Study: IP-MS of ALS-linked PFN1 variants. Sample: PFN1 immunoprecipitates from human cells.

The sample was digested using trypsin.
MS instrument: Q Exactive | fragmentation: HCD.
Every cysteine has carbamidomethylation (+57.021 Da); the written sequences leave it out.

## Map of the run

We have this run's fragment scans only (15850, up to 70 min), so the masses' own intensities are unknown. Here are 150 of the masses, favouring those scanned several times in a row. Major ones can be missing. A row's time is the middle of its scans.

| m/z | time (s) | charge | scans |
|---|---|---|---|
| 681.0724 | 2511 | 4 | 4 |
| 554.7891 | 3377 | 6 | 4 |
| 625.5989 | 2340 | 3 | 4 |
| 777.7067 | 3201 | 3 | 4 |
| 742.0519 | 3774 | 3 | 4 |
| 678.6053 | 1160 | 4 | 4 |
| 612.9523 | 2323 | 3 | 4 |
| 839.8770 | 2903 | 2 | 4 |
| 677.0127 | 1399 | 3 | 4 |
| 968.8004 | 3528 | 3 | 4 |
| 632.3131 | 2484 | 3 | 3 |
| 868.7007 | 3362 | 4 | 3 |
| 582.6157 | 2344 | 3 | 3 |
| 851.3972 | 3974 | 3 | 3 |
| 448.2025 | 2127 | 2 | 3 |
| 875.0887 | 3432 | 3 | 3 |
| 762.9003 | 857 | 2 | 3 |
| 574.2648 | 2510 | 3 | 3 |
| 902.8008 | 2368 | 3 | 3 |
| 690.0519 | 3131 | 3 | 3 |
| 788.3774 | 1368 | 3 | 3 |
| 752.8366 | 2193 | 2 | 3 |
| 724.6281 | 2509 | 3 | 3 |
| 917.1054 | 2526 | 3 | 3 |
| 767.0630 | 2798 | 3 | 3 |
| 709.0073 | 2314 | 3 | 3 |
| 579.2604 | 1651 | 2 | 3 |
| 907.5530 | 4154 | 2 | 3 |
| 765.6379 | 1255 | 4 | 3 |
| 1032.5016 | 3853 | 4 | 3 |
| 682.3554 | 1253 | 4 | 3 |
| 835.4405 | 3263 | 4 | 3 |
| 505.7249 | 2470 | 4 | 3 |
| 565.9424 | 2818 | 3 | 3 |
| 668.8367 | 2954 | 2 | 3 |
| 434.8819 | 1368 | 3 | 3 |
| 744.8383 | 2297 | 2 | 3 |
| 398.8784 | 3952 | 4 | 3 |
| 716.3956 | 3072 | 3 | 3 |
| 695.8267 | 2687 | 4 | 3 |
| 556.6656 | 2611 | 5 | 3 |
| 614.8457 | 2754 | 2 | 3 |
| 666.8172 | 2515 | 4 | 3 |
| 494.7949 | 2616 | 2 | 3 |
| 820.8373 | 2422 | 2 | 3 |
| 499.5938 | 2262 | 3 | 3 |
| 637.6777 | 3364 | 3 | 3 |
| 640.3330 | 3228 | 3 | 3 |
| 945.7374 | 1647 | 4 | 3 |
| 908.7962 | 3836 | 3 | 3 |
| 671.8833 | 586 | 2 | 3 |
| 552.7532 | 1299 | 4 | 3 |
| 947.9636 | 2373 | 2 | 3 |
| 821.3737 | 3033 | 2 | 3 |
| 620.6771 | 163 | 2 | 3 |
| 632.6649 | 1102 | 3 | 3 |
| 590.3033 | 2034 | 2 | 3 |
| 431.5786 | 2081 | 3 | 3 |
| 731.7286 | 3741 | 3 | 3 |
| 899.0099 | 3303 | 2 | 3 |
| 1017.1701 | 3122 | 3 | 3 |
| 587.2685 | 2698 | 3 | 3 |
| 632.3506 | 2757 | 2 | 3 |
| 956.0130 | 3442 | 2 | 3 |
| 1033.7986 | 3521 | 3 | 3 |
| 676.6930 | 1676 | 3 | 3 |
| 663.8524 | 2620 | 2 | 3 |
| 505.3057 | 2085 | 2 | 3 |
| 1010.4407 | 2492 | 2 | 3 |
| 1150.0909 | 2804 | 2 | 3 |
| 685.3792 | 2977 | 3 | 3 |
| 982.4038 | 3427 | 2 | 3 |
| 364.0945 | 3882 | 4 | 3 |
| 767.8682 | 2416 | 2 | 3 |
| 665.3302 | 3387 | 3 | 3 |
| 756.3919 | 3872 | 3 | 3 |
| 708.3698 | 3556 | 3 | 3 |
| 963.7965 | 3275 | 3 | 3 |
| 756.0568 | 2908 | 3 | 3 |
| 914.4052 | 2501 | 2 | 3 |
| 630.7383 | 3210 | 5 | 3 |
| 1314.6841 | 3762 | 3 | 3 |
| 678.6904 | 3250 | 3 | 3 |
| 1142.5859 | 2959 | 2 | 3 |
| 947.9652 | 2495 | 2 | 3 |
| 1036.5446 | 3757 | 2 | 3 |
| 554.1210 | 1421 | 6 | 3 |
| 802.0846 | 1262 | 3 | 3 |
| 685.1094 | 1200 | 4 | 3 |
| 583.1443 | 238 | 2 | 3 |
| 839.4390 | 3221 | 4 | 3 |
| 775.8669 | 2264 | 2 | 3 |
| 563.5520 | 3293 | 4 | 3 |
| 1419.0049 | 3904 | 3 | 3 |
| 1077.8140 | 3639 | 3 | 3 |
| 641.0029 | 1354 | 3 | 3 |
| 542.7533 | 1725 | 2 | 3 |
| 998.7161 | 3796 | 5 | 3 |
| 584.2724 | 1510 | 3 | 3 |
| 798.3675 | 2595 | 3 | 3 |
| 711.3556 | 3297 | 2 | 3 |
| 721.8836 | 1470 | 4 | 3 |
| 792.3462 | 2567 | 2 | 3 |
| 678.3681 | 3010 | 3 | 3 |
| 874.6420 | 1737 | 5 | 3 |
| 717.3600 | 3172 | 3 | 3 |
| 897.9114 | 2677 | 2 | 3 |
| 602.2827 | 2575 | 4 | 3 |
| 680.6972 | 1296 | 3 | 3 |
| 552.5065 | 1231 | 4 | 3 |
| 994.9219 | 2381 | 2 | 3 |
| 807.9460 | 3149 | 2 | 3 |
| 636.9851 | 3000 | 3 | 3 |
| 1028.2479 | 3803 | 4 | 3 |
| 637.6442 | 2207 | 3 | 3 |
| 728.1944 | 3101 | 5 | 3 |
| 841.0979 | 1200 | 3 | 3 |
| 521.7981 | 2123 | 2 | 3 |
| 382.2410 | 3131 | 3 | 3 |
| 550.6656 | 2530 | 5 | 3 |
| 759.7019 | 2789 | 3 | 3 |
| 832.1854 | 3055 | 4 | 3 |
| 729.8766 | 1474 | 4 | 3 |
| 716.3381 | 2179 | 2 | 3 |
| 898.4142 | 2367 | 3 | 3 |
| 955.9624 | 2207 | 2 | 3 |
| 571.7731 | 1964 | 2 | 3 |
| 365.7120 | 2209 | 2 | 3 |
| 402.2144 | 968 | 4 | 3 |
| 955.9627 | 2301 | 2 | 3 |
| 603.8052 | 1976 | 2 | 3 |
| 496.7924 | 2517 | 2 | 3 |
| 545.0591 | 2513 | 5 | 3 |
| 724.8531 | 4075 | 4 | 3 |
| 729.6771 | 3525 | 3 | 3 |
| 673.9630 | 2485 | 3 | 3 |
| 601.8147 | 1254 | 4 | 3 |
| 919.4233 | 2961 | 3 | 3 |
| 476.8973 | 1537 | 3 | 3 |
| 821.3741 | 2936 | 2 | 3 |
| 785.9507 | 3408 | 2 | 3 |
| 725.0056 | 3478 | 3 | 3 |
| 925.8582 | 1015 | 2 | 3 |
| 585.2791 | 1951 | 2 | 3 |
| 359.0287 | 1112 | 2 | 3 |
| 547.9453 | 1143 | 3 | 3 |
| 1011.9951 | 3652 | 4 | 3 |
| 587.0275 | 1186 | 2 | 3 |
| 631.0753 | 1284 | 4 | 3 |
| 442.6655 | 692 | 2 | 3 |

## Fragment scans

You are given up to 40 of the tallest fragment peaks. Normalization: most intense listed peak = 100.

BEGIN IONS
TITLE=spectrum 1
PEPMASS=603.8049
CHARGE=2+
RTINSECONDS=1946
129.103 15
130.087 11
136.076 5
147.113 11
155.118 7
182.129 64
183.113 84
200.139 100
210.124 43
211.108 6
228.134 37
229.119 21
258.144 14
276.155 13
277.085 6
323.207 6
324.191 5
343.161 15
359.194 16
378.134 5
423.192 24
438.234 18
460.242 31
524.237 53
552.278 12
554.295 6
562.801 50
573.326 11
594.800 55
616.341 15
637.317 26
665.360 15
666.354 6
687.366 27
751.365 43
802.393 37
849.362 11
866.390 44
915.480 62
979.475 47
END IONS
Best candidate: QVLDNLTM[Oxidation]EK, 0.99
Interpreted peaks: 129.103 y1-H2O, 130.087 y1-NH3, 147.113 y1, 200.139 a2, 210.124 b2-H2O, 211.108 b2-NH3, 228.134 b2, 229.119 LD internal, 258.144 y2-H2O, 276.155 y2, 277.085 M[Oxidation]E internal, 323.207 b3-H2O, 324.191 b3-NH3, 343.161 LDN internal, 359.194 y3-CH4SO, 378.134 TM[Oxidation]E internal, 423.192 y3, 438.234 b4-H2O, 460.242 y4-CH4SO, 524.237 y4, 552.278 b5-H2O, 573.326 y5-CH4SO, 594.800 prec-H2O++, 637.317 y5, 665.360 b6-H2O, 687.366 y6-CH4SO, 751.365 y6, 802.393 y7-CH4SO, 849.362 y7-NH3, 866.390 y7, 915.480 y8-CH4SO, 979.475 y8

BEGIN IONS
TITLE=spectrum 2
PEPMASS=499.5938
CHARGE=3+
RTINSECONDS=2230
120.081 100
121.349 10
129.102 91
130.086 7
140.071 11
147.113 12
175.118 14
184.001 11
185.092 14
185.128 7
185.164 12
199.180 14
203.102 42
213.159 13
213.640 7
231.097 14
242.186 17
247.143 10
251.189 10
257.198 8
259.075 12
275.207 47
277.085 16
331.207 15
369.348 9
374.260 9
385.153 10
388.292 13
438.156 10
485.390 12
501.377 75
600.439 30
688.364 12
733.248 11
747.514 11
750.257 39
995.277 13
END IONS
Best candidate: TEM[Oxidation]ENEFVLIKK, 0.99
Interpreted peaks: 120.081 Imm-F, 129.102 y1-H2O, 130.086 y1-NH3, 147.113 y1, 185.164 VL-CO internal, 203.102 a2, 213.159 VL internal, 231.097 b2, 242.186 IK internal, 247.143 FV internal, 251.189 y4++, 257.198 y2-H2O, 259.075 EM[Oxidation]-H2O internal, 275.207 y2, 277.085 EM[Oxidation] internal, 374.260 y6++, 388.292 y3, 501.377 y4, 600.439 y5, 733.248 b6-NH3, 747.514 y6, 750.257 b6

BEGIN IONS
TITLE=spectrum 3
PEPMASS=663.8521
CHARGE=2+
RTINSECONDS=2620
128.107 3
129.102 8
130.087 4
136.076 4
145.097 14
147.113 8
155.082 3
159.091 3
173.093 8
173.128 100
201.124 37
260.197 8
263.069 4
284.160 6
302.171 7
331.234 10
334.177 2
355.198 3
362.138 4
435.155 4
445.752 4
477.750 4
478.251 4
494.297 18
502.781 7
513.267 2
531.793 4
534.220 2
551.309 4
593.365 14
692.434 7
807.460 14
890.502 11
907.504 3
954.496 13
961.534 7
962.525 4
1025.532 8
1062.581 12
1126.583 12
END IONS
Best candidate: TVTAM[Oxidation]DVVYALK, 0.99
Interpreted peaks: 129.102 y1-H2O, 130.087 y1-NH3, 136.076 Imm-Y, 145.097 TA-CO internal, 147.113 y1, 155.082 TA-H2O internal, 173.093 TA internal, 173.128 a2, 201.124 b2, 260.197 y2, 263.069 M[Oxidation]D internal, 284.160 b3-H2O, 302.171 b3, 331.234 y3, 334.177 VYA internal, 355.198 b4-H2O, 362.138 M[Oxidation]DV internal, 435.155 TAM[Oxidation]D internal, 445.752 y8-CH4SO++, 477.750 y8++, 478.251 y8++ isotope, 494.297 y4, 513.267 y9++, 593.365 y5, 692.434 y6, 807.460 y7, 890.502 y8-CH4SO, 954.496 y8, 961.534 y9-CH4SO, 1025.532 y9, 1062.581 y10-CH4SO, 1126.583 y10

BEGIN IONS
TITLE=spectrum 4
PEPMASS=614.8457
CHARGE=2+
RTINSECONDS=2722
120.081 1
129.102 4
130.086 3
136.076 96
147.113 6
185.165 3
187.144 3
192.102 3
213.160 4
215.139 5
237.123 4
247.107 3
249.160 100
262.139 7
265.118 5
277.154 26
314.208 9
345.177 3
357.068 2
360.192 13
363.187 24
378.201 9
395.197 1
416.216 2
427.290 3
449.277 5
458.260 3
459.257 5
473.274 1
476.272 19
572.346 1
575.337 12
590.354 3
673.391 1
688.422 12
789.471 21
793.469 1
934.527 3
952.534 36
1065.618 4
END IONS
Best candidate: YLYTLVITDK, 0.99
Interpreted peaks: 129.102 y1-H2O, 130.086 y1-NH3, 136.076 Imm-Y, 147.113 y1, 185.165 LV-CO internal, 187.144 TL-CO internal, 213.160 LV internal, 215.139 TL internal, 237.123 YT-CO internal, 247.107 YT-H2O internal, 249.160 a2, 262.139 y2, 265.118 YT internal, 277.154 b2, 314.208 TLV internal, 345.177 y3-H2O, 360.192 LYT-H2O internal, 363.187 y3, 378.201 LYT internal, 427.290 TLVI internal, 458.260 y4-H2O, 476.272 y4, 575.337 y5, 688.422 y6, 789.471 y7, 934.527 y8-H2O, 952.534 y8, 1065.618 y9

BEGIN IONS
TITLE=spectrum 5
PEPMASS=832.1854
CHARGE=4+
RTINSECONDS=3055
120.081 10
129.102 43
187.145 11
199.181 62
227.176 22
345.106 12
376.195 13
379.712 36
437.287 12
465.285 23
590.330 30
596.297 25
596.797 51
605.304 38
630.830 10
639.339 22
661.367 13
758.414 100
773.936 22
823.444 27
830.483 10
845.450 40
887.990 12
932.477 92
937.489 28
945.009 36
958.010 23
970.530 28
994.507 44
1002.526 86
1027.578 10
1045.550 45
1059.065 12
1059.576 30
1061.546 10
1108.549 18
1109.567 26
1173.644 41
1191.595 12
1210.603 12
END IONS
Best candidate: IITHPNFNGNTLDNDIM[Oxidation]LIKLSSPATLNSR, 0.99
Interpreted peaks: 120.081 Imm-F, 199.181 a2, 227.176 b2, 345.106 DND internal, 376.195 y3, 379.712 y7++, 437.287 a4, 465.285 b4, 590.330 y5, 596.297 b11-H2O++, 596.797 b11-NH3++, 605.304 b11++, 661.367 y6, 758.414 y7, 773.936 y14++, 823.444 b7, 830.483 y15++, 845.450 y8, 887.990 y16++, 932.477 y9, 937.489 b8, 945.009 y17++, 970.530 y18-CH4SO++, 994.507 b9, 1002.526 y18++, 1045.550 y10, 1059.065 y19++, 1108.549 b10, 1173.644 y11, 1191.595 b11-H2O

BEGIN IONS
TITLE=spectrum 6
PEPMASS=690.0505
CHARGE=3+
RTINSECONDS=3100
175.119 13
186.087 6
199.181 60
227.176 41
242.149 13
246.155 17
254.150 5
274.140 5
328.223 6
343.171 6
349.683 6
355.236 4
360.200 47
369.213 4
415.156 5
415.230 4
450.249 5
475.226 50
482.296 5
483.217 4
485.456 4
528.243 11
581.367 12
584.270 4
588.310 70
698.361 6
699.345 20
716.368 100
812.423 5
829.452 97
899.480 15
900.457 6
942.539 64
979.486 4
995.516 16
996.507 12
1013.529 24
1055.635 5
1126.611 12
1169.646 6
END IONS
Best candidate: ILTATVDNANILLQIDNAR, 0.99
Interpreted peaks: 175.119 y1, 186.087 NA internal, 199.181 a2, 227.176 b2, 242.149 LQ internal, 246.155 y2, 274.140 TAT internal, 328.223 b3, 343.171 y3-NH3, 349.683 y6-H2O++, 355.236 LLQ internal, 360.200 y3, 415.156 DNAN internal, 415.230 y7++, 475.226 y4, 482.296 b5-H2O, 581.367 b6-H2O, 588.310 y5, 698.361 y6-H2O, 699.345 y6-NH3, 716.368 y6, 812.423 y7-NH3, 829.452 y7, 899.480 b9, 942.539 y8, 995.516 b10-H2O, 996.507 b10-NH3, 1013.529 b10, 1126.611 b11

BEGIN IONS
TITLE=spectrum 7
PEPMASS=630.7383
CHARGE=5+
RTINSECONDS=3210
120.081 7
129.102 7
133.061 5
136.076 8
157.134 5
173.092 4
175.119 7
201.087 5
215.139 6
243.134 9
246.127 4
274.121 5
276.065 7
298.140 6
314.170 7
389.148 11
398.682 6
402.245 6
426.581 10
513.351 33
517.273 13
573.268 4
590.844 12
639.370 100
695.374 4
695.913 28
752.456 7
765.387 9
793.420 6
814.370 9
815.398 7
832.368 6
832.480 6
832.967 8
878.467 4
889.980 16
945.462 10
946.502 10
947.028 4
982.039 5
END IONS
Best candidate: KDGNASGTTLLEALDCILPPTRPTDKPLR, 0.90
Interpreted peaks: 173.092 EA-CO internal, 175.119 y1, 201.087 EA internal, 215.139 TL internal, 243.134 LE internal, 246.127 CI-CO internal, 274.121 CI internal, 276.065 DC internal, 314.170 LEA internal, 389.148 LDC internal, 426.581 y11+++, 513.351 y4, 573.268 b6, 590.844 y10++, 639.370 y11++, 695.913 y12++, 752.456 y13++, 814.370 b9-H2O, 832.368 b9, 832.480 y14++, 889.980 y15++, 945.462 b10, 982.039 y17++

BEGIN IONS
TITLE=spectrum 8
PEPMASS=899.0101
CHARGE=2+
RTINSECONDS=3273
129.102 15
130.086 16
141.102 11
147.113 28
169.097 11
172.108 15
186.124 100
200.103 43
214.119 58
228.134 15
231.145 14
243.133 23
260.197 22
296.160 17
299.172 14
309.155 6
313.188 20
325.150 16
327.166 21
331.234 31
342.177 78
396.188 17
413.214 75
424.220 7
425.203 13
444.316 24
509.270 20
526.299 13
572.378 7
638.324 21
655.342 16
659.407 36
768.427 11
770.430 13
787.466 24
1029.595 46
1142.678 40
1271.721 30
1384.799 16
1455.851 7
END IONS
Best candidate: NVQALEIELQSQLALK, 0.99
Interpreted peaks: 129.102 y1-H2O, 130.086 y1-NH3, 147.113 y1, 172.108 QA-CO internal, 186.124 a2, 200.103 QA internal, 214.119 b2, 228.134 VQ internal, 243.133 LE internal, 260.197 y2, 299.172 VQA internal, 313.188 QAL internal, 325.150 b3-NH3, 331.234 y3, 342.177 b3, 396.188 b4-NH3, 413.214 b4, 444.316 y4, 509.270 b5-NH3, 526.299 b5, 572.378 y5, 655.342 b6, 659.407 y6, 768.427 b7, 787.466 y7, 1029.595 y9, 1142.678 y10, 1271.721 y11, 1384.799 y12, 1455.851 y13

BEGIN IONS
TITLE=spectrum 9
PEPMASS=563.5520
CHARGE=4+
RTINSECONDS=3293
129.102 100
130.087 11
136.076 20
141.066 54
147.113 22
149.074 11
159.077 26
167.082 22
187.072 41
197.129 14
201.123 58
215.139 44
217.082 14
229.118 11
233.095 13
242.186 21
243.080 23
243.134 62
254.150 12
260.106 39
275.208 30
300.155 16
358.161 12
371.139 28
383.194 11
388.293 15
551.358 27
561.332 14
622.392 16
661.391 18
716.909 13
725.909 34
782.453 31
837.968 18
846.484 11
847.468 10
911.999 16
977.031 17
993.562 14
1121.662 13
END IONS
Best candidate: ADLEMQIESLKEELAYLKK, 0.99
Interpreted peaks: 129.102 y1-H2O, 130.087 y1-NH3, 136.076 Imm-Y, 147.113 y1, 159.077 a2, 187.072 b2, 201.123 SL internal, 215.139 LE-CO internal, 217.082 ES internal, 229.118 DL internal, 242.186 LK internal, 243.134 LE internal, 260.106 MQ internal, 275.208 y2, 300.155 b3, 358.161 DLE internal, 388.293 y3, 551.358 y4, 561.332 y9++, 622.392 y5, 661.391 y11++, 716.909 y12-H2O++, 725.909 y12++, 782.453 y13++, 837.968 y14-NH3++, 846.484 y14++, 911.999 y15++, 993.562 y8, 1121.662 y9

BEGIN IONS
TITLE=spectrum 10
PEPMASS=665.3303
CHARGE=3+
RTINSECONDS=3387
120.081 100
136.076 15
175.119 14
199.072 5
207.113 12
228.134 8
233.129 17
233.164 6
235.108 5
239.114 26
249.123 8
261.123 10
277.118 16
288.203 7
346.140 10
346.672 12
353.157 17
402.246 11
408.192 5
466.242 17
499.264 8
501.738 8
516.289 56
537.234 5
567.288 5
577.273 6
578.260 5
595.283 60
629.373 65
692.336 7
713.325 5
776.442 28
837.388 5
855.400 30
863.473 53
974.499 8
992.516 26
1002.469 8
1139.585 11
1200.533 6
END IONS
Best candidate: THNLEPYFESFINNLR, 0.99
Interpreted peaks: 120.081 Imm-F, 136.076 Imm-Y, 175.119 y1, 207.113 SF-CO internal, 228.134 NL internal, 233.129 PY-CO internal, 235.108 SF internal, 239.114 b2, 249.123 FE-CO internal, 261.123 PY internal, 277.118 FE internal, 288.203 y2, 346.672 b6++, 353.157 b3, 402.246 y3, 408.192 PYF internal, 466.242 b4, 499.264 y4-NH3, 501.738 b8++, 516.289 y4, 537.234 EPYF internal, 567.288 a5, 577.273 b5-H2O, 578.260 b5-NH3, 595.283 b5, 629.373 y5, 692.336 b6, 776.442 y6, 837.388 b7-H2O, 855.400 b7, 863.473 y7, 974.499 y8-H2O, 992.516 y8, 1002.469 b8, 1139.585 y9, 1200.533 b10-H2O

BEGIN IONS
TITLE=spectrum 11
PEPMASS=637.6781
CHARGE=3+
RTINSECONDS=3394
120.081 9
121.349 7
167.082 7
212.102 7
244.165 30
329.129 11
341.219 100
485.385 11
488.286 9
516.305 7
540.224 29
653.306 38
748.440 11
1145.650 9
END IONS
Best candidate: CPAPNLLGGPSVFIFPPK, 0.99
Interpreted peaks: 120.081 Imm-F, 212.102 PN internal, 244.165 y2, 329.129 b3, 341.219 y3, 488.286 y4, 516.305 y9++, 540.224 b5, 653.306 b6, 748.440 y6, 1145.650 y11

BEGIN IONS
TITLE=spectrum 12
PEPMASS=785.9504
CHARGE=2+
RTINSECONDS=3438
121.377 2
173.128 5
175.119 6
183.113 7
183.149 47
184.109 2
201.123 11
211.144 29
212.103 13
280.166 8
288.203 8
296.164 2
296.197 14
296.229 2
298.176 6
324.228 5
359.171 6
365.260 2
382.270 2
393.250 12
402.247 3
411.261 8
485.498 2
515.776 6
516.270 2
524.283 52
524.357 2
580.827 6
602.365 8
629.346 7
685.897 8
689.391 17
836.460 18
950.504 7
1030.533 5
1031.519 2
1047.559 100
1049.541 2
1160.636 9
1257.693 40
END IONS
Best candidate: ISLPLPNFSSLNLR, 0.99
Interpreted peaks: 173.128 a2, 175.119 y1, 183.113 b2-H2O, 183.149 LP-CO internal, 184.109 PN-CO internal, 201.123 b2, 211.144 LP internal, 212.103 PN internal, 280.166 SLP-H2O internal, 288.203 y2, 296.197 b3-H2O, 298.176 SLP internal, 324.228 LPL internal, 359.171 PNF internal, 393.250 b4-H2O, 402.247 y3, 411.261 b4, 515.776 y9-NH3++, 524.283 y9++, 580.827 y10++, 602.365 y5, 629.346 y11++, 685.897 y12++, 689.391 y6, 836.460 y7, 950.504 y8, 1030.533 y9-NH3, 1047.559 y9, 1160.636 y10, 1257.693 y11

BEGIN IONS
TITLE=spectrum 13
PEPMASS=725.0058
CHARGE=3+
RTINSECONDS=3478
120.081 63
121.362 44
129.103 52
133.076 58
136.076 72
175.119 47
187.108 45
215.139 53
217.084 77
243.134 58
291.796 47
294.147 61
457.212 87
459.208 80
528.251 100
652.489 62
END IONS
Best candidate: TDLEMQIESLNEELAYM[Oxidation]K, 0.90
Interpreted peaks: 129.103 y1-H2O, 136.076 Imm-Y, 215.139 LE-CO internal, 217.084 b2, 243.134 LE internal, 294.147 y2, 457.212 y3, 459.208 b4, 528.251 y4

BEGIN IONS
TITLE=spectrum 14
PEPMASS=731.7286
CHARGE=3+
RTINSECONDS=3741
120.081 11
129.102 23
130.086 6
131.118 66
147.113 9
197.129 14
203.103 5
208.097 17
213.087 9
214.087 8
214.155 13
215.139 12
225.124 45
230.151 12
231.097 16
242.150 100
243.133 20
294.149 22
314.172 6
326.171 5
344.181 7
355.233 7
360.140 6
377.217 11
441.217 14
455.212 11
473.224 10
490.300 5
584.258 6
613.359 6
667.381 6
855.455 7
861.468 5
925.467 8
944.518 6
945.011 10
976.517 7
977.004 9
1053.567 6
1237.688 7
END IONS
Best candidate: LQLETEIEALKEELLFM[Oxidation]K, 0.99
Interpreted peaks: 120.081 Imm-F, 129.102 y1-H2O, 130.086 y1-NH3, 147.113 y1, 203.103 ET-CO internal, 213.087 ET-H2O internal, 214.155 a2, 215.139 LE-CO internal, 225.124 b2-NH3, 230.151 y2-CH4SO, 231.097 ET internal, 242.150 b2, 243.133 LE internal, 294.149 y2, 314.172 IEA internal, 326.171 LET-H2O internal, 344.181 LET internal, 355.233 b3, 360.140 ETE internal, 377.217 y3-CH4SO, 441.217 y3, 473.224 LETE internal, 490.300 y4-CH4SO, 667.381 y5, 855.455 y14++, 861.468 y7-CH4SO, 925.467 y7, 944.518 y16-CH4SO++, 976.517 y16++, 1053.567 y8, 1237.688 y10

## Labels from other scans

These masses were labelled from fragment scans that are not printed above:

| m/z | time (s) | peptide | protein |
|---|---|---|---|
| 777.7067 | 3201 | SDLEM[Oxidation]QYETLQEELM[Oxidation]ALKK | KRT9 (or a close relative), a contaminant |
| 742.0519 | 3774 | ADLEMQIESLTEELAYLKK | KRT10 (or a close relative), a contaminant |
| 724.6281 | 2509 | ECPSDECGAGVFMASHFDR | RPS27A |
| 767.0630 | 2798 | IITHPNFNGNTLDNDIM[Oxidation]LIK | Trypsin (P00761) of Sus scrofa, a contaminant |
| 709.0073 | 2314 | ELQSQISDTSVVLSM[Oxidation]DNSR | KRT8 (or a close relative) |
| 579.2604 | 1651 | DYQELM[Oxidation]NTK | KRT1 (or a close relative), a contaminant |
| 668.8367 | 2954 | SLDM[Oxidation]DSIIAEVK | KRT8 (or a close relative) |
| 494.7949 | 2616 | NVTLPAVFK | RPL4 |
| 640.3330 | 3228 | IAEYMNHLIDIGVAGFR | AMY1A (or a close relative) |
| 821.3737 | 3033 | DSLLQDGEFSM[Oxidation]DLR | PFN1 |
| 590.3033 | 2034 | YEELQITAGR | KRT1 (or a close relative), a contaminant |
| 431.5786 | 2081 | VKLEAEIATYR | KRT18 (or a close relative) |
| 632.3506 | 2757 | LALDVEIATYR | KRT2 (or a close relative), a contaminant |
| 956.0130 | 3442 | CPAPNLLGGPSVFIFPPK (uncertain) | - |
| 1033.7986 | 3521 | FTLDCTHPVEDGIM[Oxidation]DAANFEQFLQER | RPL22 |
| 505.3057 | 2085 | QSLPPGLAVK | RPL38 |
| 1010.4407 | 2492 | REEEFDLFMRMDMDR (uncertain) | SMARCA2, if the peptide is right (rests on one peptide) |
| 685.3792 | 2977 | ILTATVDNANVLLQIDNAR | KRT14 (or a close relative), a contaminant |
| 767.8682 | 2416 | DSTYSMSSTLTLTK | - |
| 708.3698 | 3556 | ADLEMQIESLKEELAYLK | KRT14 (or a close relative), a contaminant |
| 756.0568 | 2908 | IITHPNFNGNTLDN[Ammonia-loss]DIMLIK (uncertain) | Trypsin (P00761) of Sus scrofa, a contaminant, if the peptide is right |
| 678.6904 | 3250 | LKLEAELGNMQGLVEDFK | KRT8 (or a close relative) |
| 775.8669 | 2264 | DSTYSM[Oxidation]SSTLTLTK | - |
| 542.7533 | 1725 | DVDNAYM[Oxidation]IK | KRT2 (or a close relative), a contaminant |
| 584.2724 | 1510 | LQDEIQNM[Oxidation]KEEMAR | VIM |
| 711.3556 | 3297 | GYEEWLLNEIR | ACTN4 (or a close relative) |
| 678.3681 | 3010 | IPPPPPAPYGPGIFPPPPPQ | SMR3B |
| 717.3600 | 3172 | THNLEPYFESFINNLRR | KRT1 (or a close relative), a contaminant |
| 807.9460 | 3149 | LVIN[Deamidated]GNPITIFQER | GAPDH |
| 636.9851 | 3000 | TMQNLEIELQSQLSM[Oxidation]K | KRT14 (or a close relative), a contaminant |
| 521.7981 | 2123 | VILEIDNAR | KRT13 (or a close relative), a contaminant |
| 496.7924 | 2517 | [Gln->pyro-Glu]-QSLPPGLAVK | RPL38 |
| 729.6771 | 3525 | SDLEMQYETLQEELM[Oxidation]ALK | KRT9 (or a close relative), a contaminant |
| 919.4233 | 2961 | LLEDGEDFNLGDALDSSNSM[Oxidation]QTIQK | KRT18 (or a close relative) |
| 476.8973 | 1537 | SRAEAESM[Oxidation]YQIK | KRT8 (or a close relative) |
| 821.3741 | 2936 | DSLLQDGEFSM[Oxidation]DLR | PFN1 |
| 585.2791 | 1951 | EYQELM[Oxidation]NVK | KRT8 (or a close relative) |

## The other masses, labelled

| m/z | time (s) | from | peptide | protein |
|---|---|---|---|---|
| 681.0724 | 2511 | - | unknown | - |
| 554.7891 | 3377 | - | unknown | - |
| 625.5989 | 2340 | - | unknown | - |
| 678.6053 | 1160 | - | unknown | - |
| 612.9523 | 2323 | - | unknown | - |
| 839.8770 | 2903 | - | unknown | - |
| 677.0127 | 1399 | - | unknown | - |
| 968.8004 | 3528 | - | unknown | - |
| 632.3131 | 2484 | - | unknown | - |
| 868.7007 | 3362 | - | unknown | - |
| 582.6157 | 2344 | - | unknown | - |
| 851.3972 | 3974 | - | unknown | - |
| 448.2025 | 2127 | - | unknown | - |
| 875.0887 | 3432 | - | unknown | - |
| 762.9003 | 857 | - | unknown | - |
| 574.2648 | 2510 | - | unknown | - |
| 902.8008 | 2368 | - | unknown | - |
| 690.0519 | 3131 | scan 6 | ILTATVDNANILLQIDNAR | KRT17 (or a close relative), a contaminant |
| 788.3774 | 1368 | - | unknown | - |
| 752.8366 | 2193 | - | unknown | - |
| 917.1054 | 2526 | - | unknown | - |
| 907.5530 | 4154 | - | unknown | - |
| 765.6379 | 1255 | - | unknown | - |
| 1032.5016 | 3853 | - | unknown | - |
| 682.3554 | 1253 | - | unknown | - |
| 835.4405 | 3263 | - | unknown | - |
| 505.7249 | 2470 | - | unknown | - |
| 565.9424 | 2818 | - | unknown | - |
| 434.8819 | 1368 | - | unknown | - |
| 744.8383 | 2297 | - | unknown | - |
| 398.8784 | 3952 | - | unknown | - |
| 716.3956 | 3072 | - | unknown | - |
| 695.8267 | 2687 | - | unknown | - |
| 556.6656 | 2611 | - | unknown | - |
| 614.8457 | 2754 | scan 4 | YLYTLVITDK | RPL38 |
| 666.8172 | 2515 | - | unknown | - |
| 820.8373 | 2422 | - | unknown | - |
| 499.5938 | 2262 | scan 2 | TEM[Oxidation]ENEFVLIKK | KRT8 (or a close relative) |
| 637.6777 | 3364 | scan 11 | CPAPNLLGGPSVFIFPPK | - |
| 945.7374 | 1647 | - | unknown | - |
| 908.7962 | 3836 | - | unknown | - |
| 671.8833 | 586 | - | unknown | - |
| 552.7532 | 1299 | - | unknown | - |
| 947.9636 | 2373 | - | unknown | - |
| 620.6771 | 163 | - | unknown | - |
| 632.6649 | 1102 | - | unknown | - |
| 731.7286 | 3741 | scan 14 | LQLETEIEALKEELLFM[Oxidation]K | KRT18 (or a close relative) |
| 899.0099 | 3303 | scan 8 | NVQALEIELQSQLALK | KRT10 (or a close relative), a contaminant |
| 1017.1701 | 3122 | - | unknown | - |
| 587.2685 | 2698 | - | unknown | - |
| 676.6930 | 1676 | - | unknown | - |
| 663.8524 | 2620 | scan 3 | TVTAM[Oxidation]DVVYALK | H4C1 |
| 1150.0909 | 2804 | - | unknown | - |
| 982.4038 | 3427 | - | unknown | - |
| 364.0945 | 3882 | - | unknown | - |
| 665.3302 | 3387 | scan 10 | THNLEPYFESFINNLR | KRT1 (or a close relative), a contaminant |
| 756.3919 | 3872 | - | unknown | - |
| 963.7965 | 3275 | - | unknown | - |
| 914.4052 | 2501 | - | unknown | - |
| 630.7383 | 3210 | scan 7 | KDGNASGTTLLEALDCILPPTRPTDKPLR | EEF1A1 (or a close relative) |
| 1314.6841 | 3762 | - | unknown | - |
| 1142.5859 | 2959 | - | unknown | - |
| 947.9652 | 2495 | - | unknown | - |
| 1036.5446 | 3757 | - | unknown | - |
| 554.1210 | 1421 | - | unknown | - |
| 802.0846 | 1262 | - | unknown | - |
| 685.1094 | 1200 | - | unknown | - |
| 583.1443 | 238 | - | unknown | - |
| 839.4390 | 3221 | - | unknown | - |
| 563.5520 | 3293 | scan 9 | ADLEMQIESLKEELAYLKK | KRT14 (or a close relative), a contaminant |
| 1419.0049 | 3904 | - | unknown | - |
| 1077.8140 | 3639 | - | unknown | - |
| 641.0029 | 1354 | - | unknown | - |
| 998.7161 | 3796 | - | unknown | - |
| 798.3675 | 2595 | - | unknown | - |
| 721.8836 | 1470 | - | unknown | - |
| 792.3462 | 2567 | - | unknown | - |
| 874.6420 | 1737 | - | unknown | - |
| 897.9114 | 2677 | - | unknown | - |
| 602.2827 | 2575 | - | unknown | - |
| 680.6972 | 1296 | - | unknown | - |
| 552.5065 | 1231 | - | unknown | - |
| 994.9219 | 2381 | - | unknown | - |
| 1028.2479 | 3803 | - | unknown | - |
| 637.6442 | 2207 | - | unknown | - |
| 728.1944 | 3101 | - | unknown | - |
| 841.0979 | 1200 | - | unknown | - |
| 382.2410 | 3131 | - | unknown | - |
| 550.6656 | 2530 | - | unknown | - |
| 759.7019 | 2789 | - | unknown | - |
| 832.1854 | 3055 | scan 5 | IITHPNFNGNTLDNDIM[Oxidation]LIKLSSPATLNSR | Trypsin (P00761) of Sus scrofa, a contaminant |
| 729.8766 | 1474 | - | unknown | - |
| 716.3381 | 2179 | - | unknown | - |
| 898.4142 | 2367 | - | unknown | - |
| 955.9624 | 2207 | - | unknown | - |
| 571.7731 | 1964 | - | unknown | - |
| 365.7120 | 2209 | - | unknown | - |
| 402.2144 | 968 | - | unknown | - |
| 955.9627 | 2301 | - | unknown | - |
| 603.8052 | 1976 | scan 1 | QVLDNLTM[Oxidation]EK | KRT9 (or a close relative), a contaminant |
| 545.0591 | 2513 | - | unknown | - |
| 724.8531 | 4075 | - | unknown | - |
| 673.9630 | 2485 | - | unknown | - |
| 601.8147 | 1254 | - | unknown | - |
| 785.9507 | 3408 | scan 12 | ISLPLPNFSSLNLR | VIM |
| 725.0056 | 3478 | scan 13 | TDLEMQIESLNEELAYM[Oxidation]K | KRT13 (or a close relative), a contaminant |
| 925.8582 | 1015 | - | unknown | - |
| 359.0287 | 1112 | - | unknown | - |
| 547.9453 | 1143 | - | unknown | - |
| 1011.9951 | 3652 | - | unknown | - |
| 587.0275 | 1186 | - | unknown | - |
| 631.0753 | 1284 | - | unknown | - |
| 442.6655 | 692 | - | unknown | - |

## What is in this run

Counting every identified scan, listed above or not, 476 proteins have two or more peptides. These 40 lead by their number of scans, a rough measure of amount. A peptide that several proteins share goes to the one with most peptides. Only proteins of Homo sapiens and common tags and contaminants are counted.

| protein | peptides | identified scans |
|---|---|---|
| Keratin, type II cytoskeletal 1 (KRT1, P04264), a common contaminant | 51 | 159 |
| Keratin, type II cytoskeletal 8 (KRT8, P05787) | 36 | 143 |
| Plectin (PLEC, Q15149) | 93 | 104 |
| Keratin, type I cytoskeletal 10 (KRT10, P13645), a common contaminant | 47 | 96 |
| Keratin, type I cytoskeletal 9 (KRT9, P35527), a common contaminant | 31 | 95 |
| Keratin, type I cytoskeletal 18 (KRT18, P05783) | 31 | 91 |
| Vimentin (VIM, P08670) | 42 | 87 |
| Actin, cytoplasmic 1 (ACTB, P60709) | 22 | 77 |
| Trypsin (P00761, Sus scrofa), a common contaminant | 24 | 68 |
| Keratin, type II cytoskeletal 2 epidermal (KRT2, P35908), a common contaminant | 38 | 67 |
| Keratin, type II cytoskeletal 7 (KRT7, P08729) | 29 | 55 |
| Keratin, type I cytoskeletal 14 (KRT14, P02533), a common contaminant | 32 | 51 |
| Keratin, type I cytoskeletal 17 (KRT17, Q04695), a common contaminant | 20 | 50 |
| Alpha-amylase 1A (AMY1A, P0DUB6) | 21 | 46 |
| Desmoplakin (DSP, P15924) | 38 | 43 |
| Elongation factor 1-alpha 1 (EEF1A1, P68104) (or a close relative) | 21 | 43 |
| Keratin, type II cytoskeletal 6A (KRT6A, P02538), a common contaminant | 28 | 41 |
| Albumin (ALB, P02769, Bos taurus), a common contaminant | 28 | 37 |
| Keratin, type II cytoskeletal 4 (KRT4, P19013), a common contaminant | 26 | 37 |
| Neuroblast differentiation-associated protein AHNAK (AHNAK, Q09666) | 34 | 35 |
| Profilin-1 (PFN1, P07737) | 5 | 34 |
| Unconventional myosin-Ic (MYO1C, O00159) | 25 | 31 |
| Keratin, type I cytoskeletal 19 (KRT19, P08727) | 17 | 31 |
| CCR4-NOT transcription complex subunit 1 (CNOT1, A5YKK6) | 30 | 30 |
| Keratin, type I cytoskeletal 13 (KRT13, P13646), a common contaminant | 17 | 30 |
| C-1-tetrahydrofolate synthase, cytoplasmic (MTHFD1, P11586) | 24 | 29 |
| Small ribosomal subunit protein uS3 (RPS3, P23396) | 15 | 29 |
| Myosin-9 (MYH9, P35579) | 26 | 28 |
| Keratin, type I cytoskeletal 16 (KRT16, P08779), a common contaminant | 17 | 28 |
| Delta-1-pyrroline-5-carboxylate synthase (ALDH18A1, P54886) | 22 | 27 |
| Heat shock cognate 71 kDa protein (HSPA8, P11142) | 18 | 26 |
| Isoform 2 of Ribonucleoprotein PTB-binding 1 (RAVER1, Q8IY67-2) | 18 | 26 |
| Large ribosomal subunit protein eL38 (RPL38, P63173) | 7 | 26 |
| Mitogen-activated protein kinase kinase kinase 20 (MAP3K20, Q9NYL2) | 23 | 25 |
| Protein transport protein Sec16A (SEC16A, O15027) | 22 | 25 |
| Keratin, type II cytoskeletal 5 (KRT5, P13647), a common contaminant | 16 | 25 |
| Inosine-5'-monophosphate dehydrogenase 2 (IMPDH2, P12268) | 18 | 24 |
| Transitional endoplasmic reticulum ATPase (VCP, P55072) | 18 | 23 |
| Deubiquitinating protein VCPIP1 (VCPIP1, Q96JH7) | 20 | 22 |
| Annexin A1 (ANXA1, P04083) | 18 | 21 |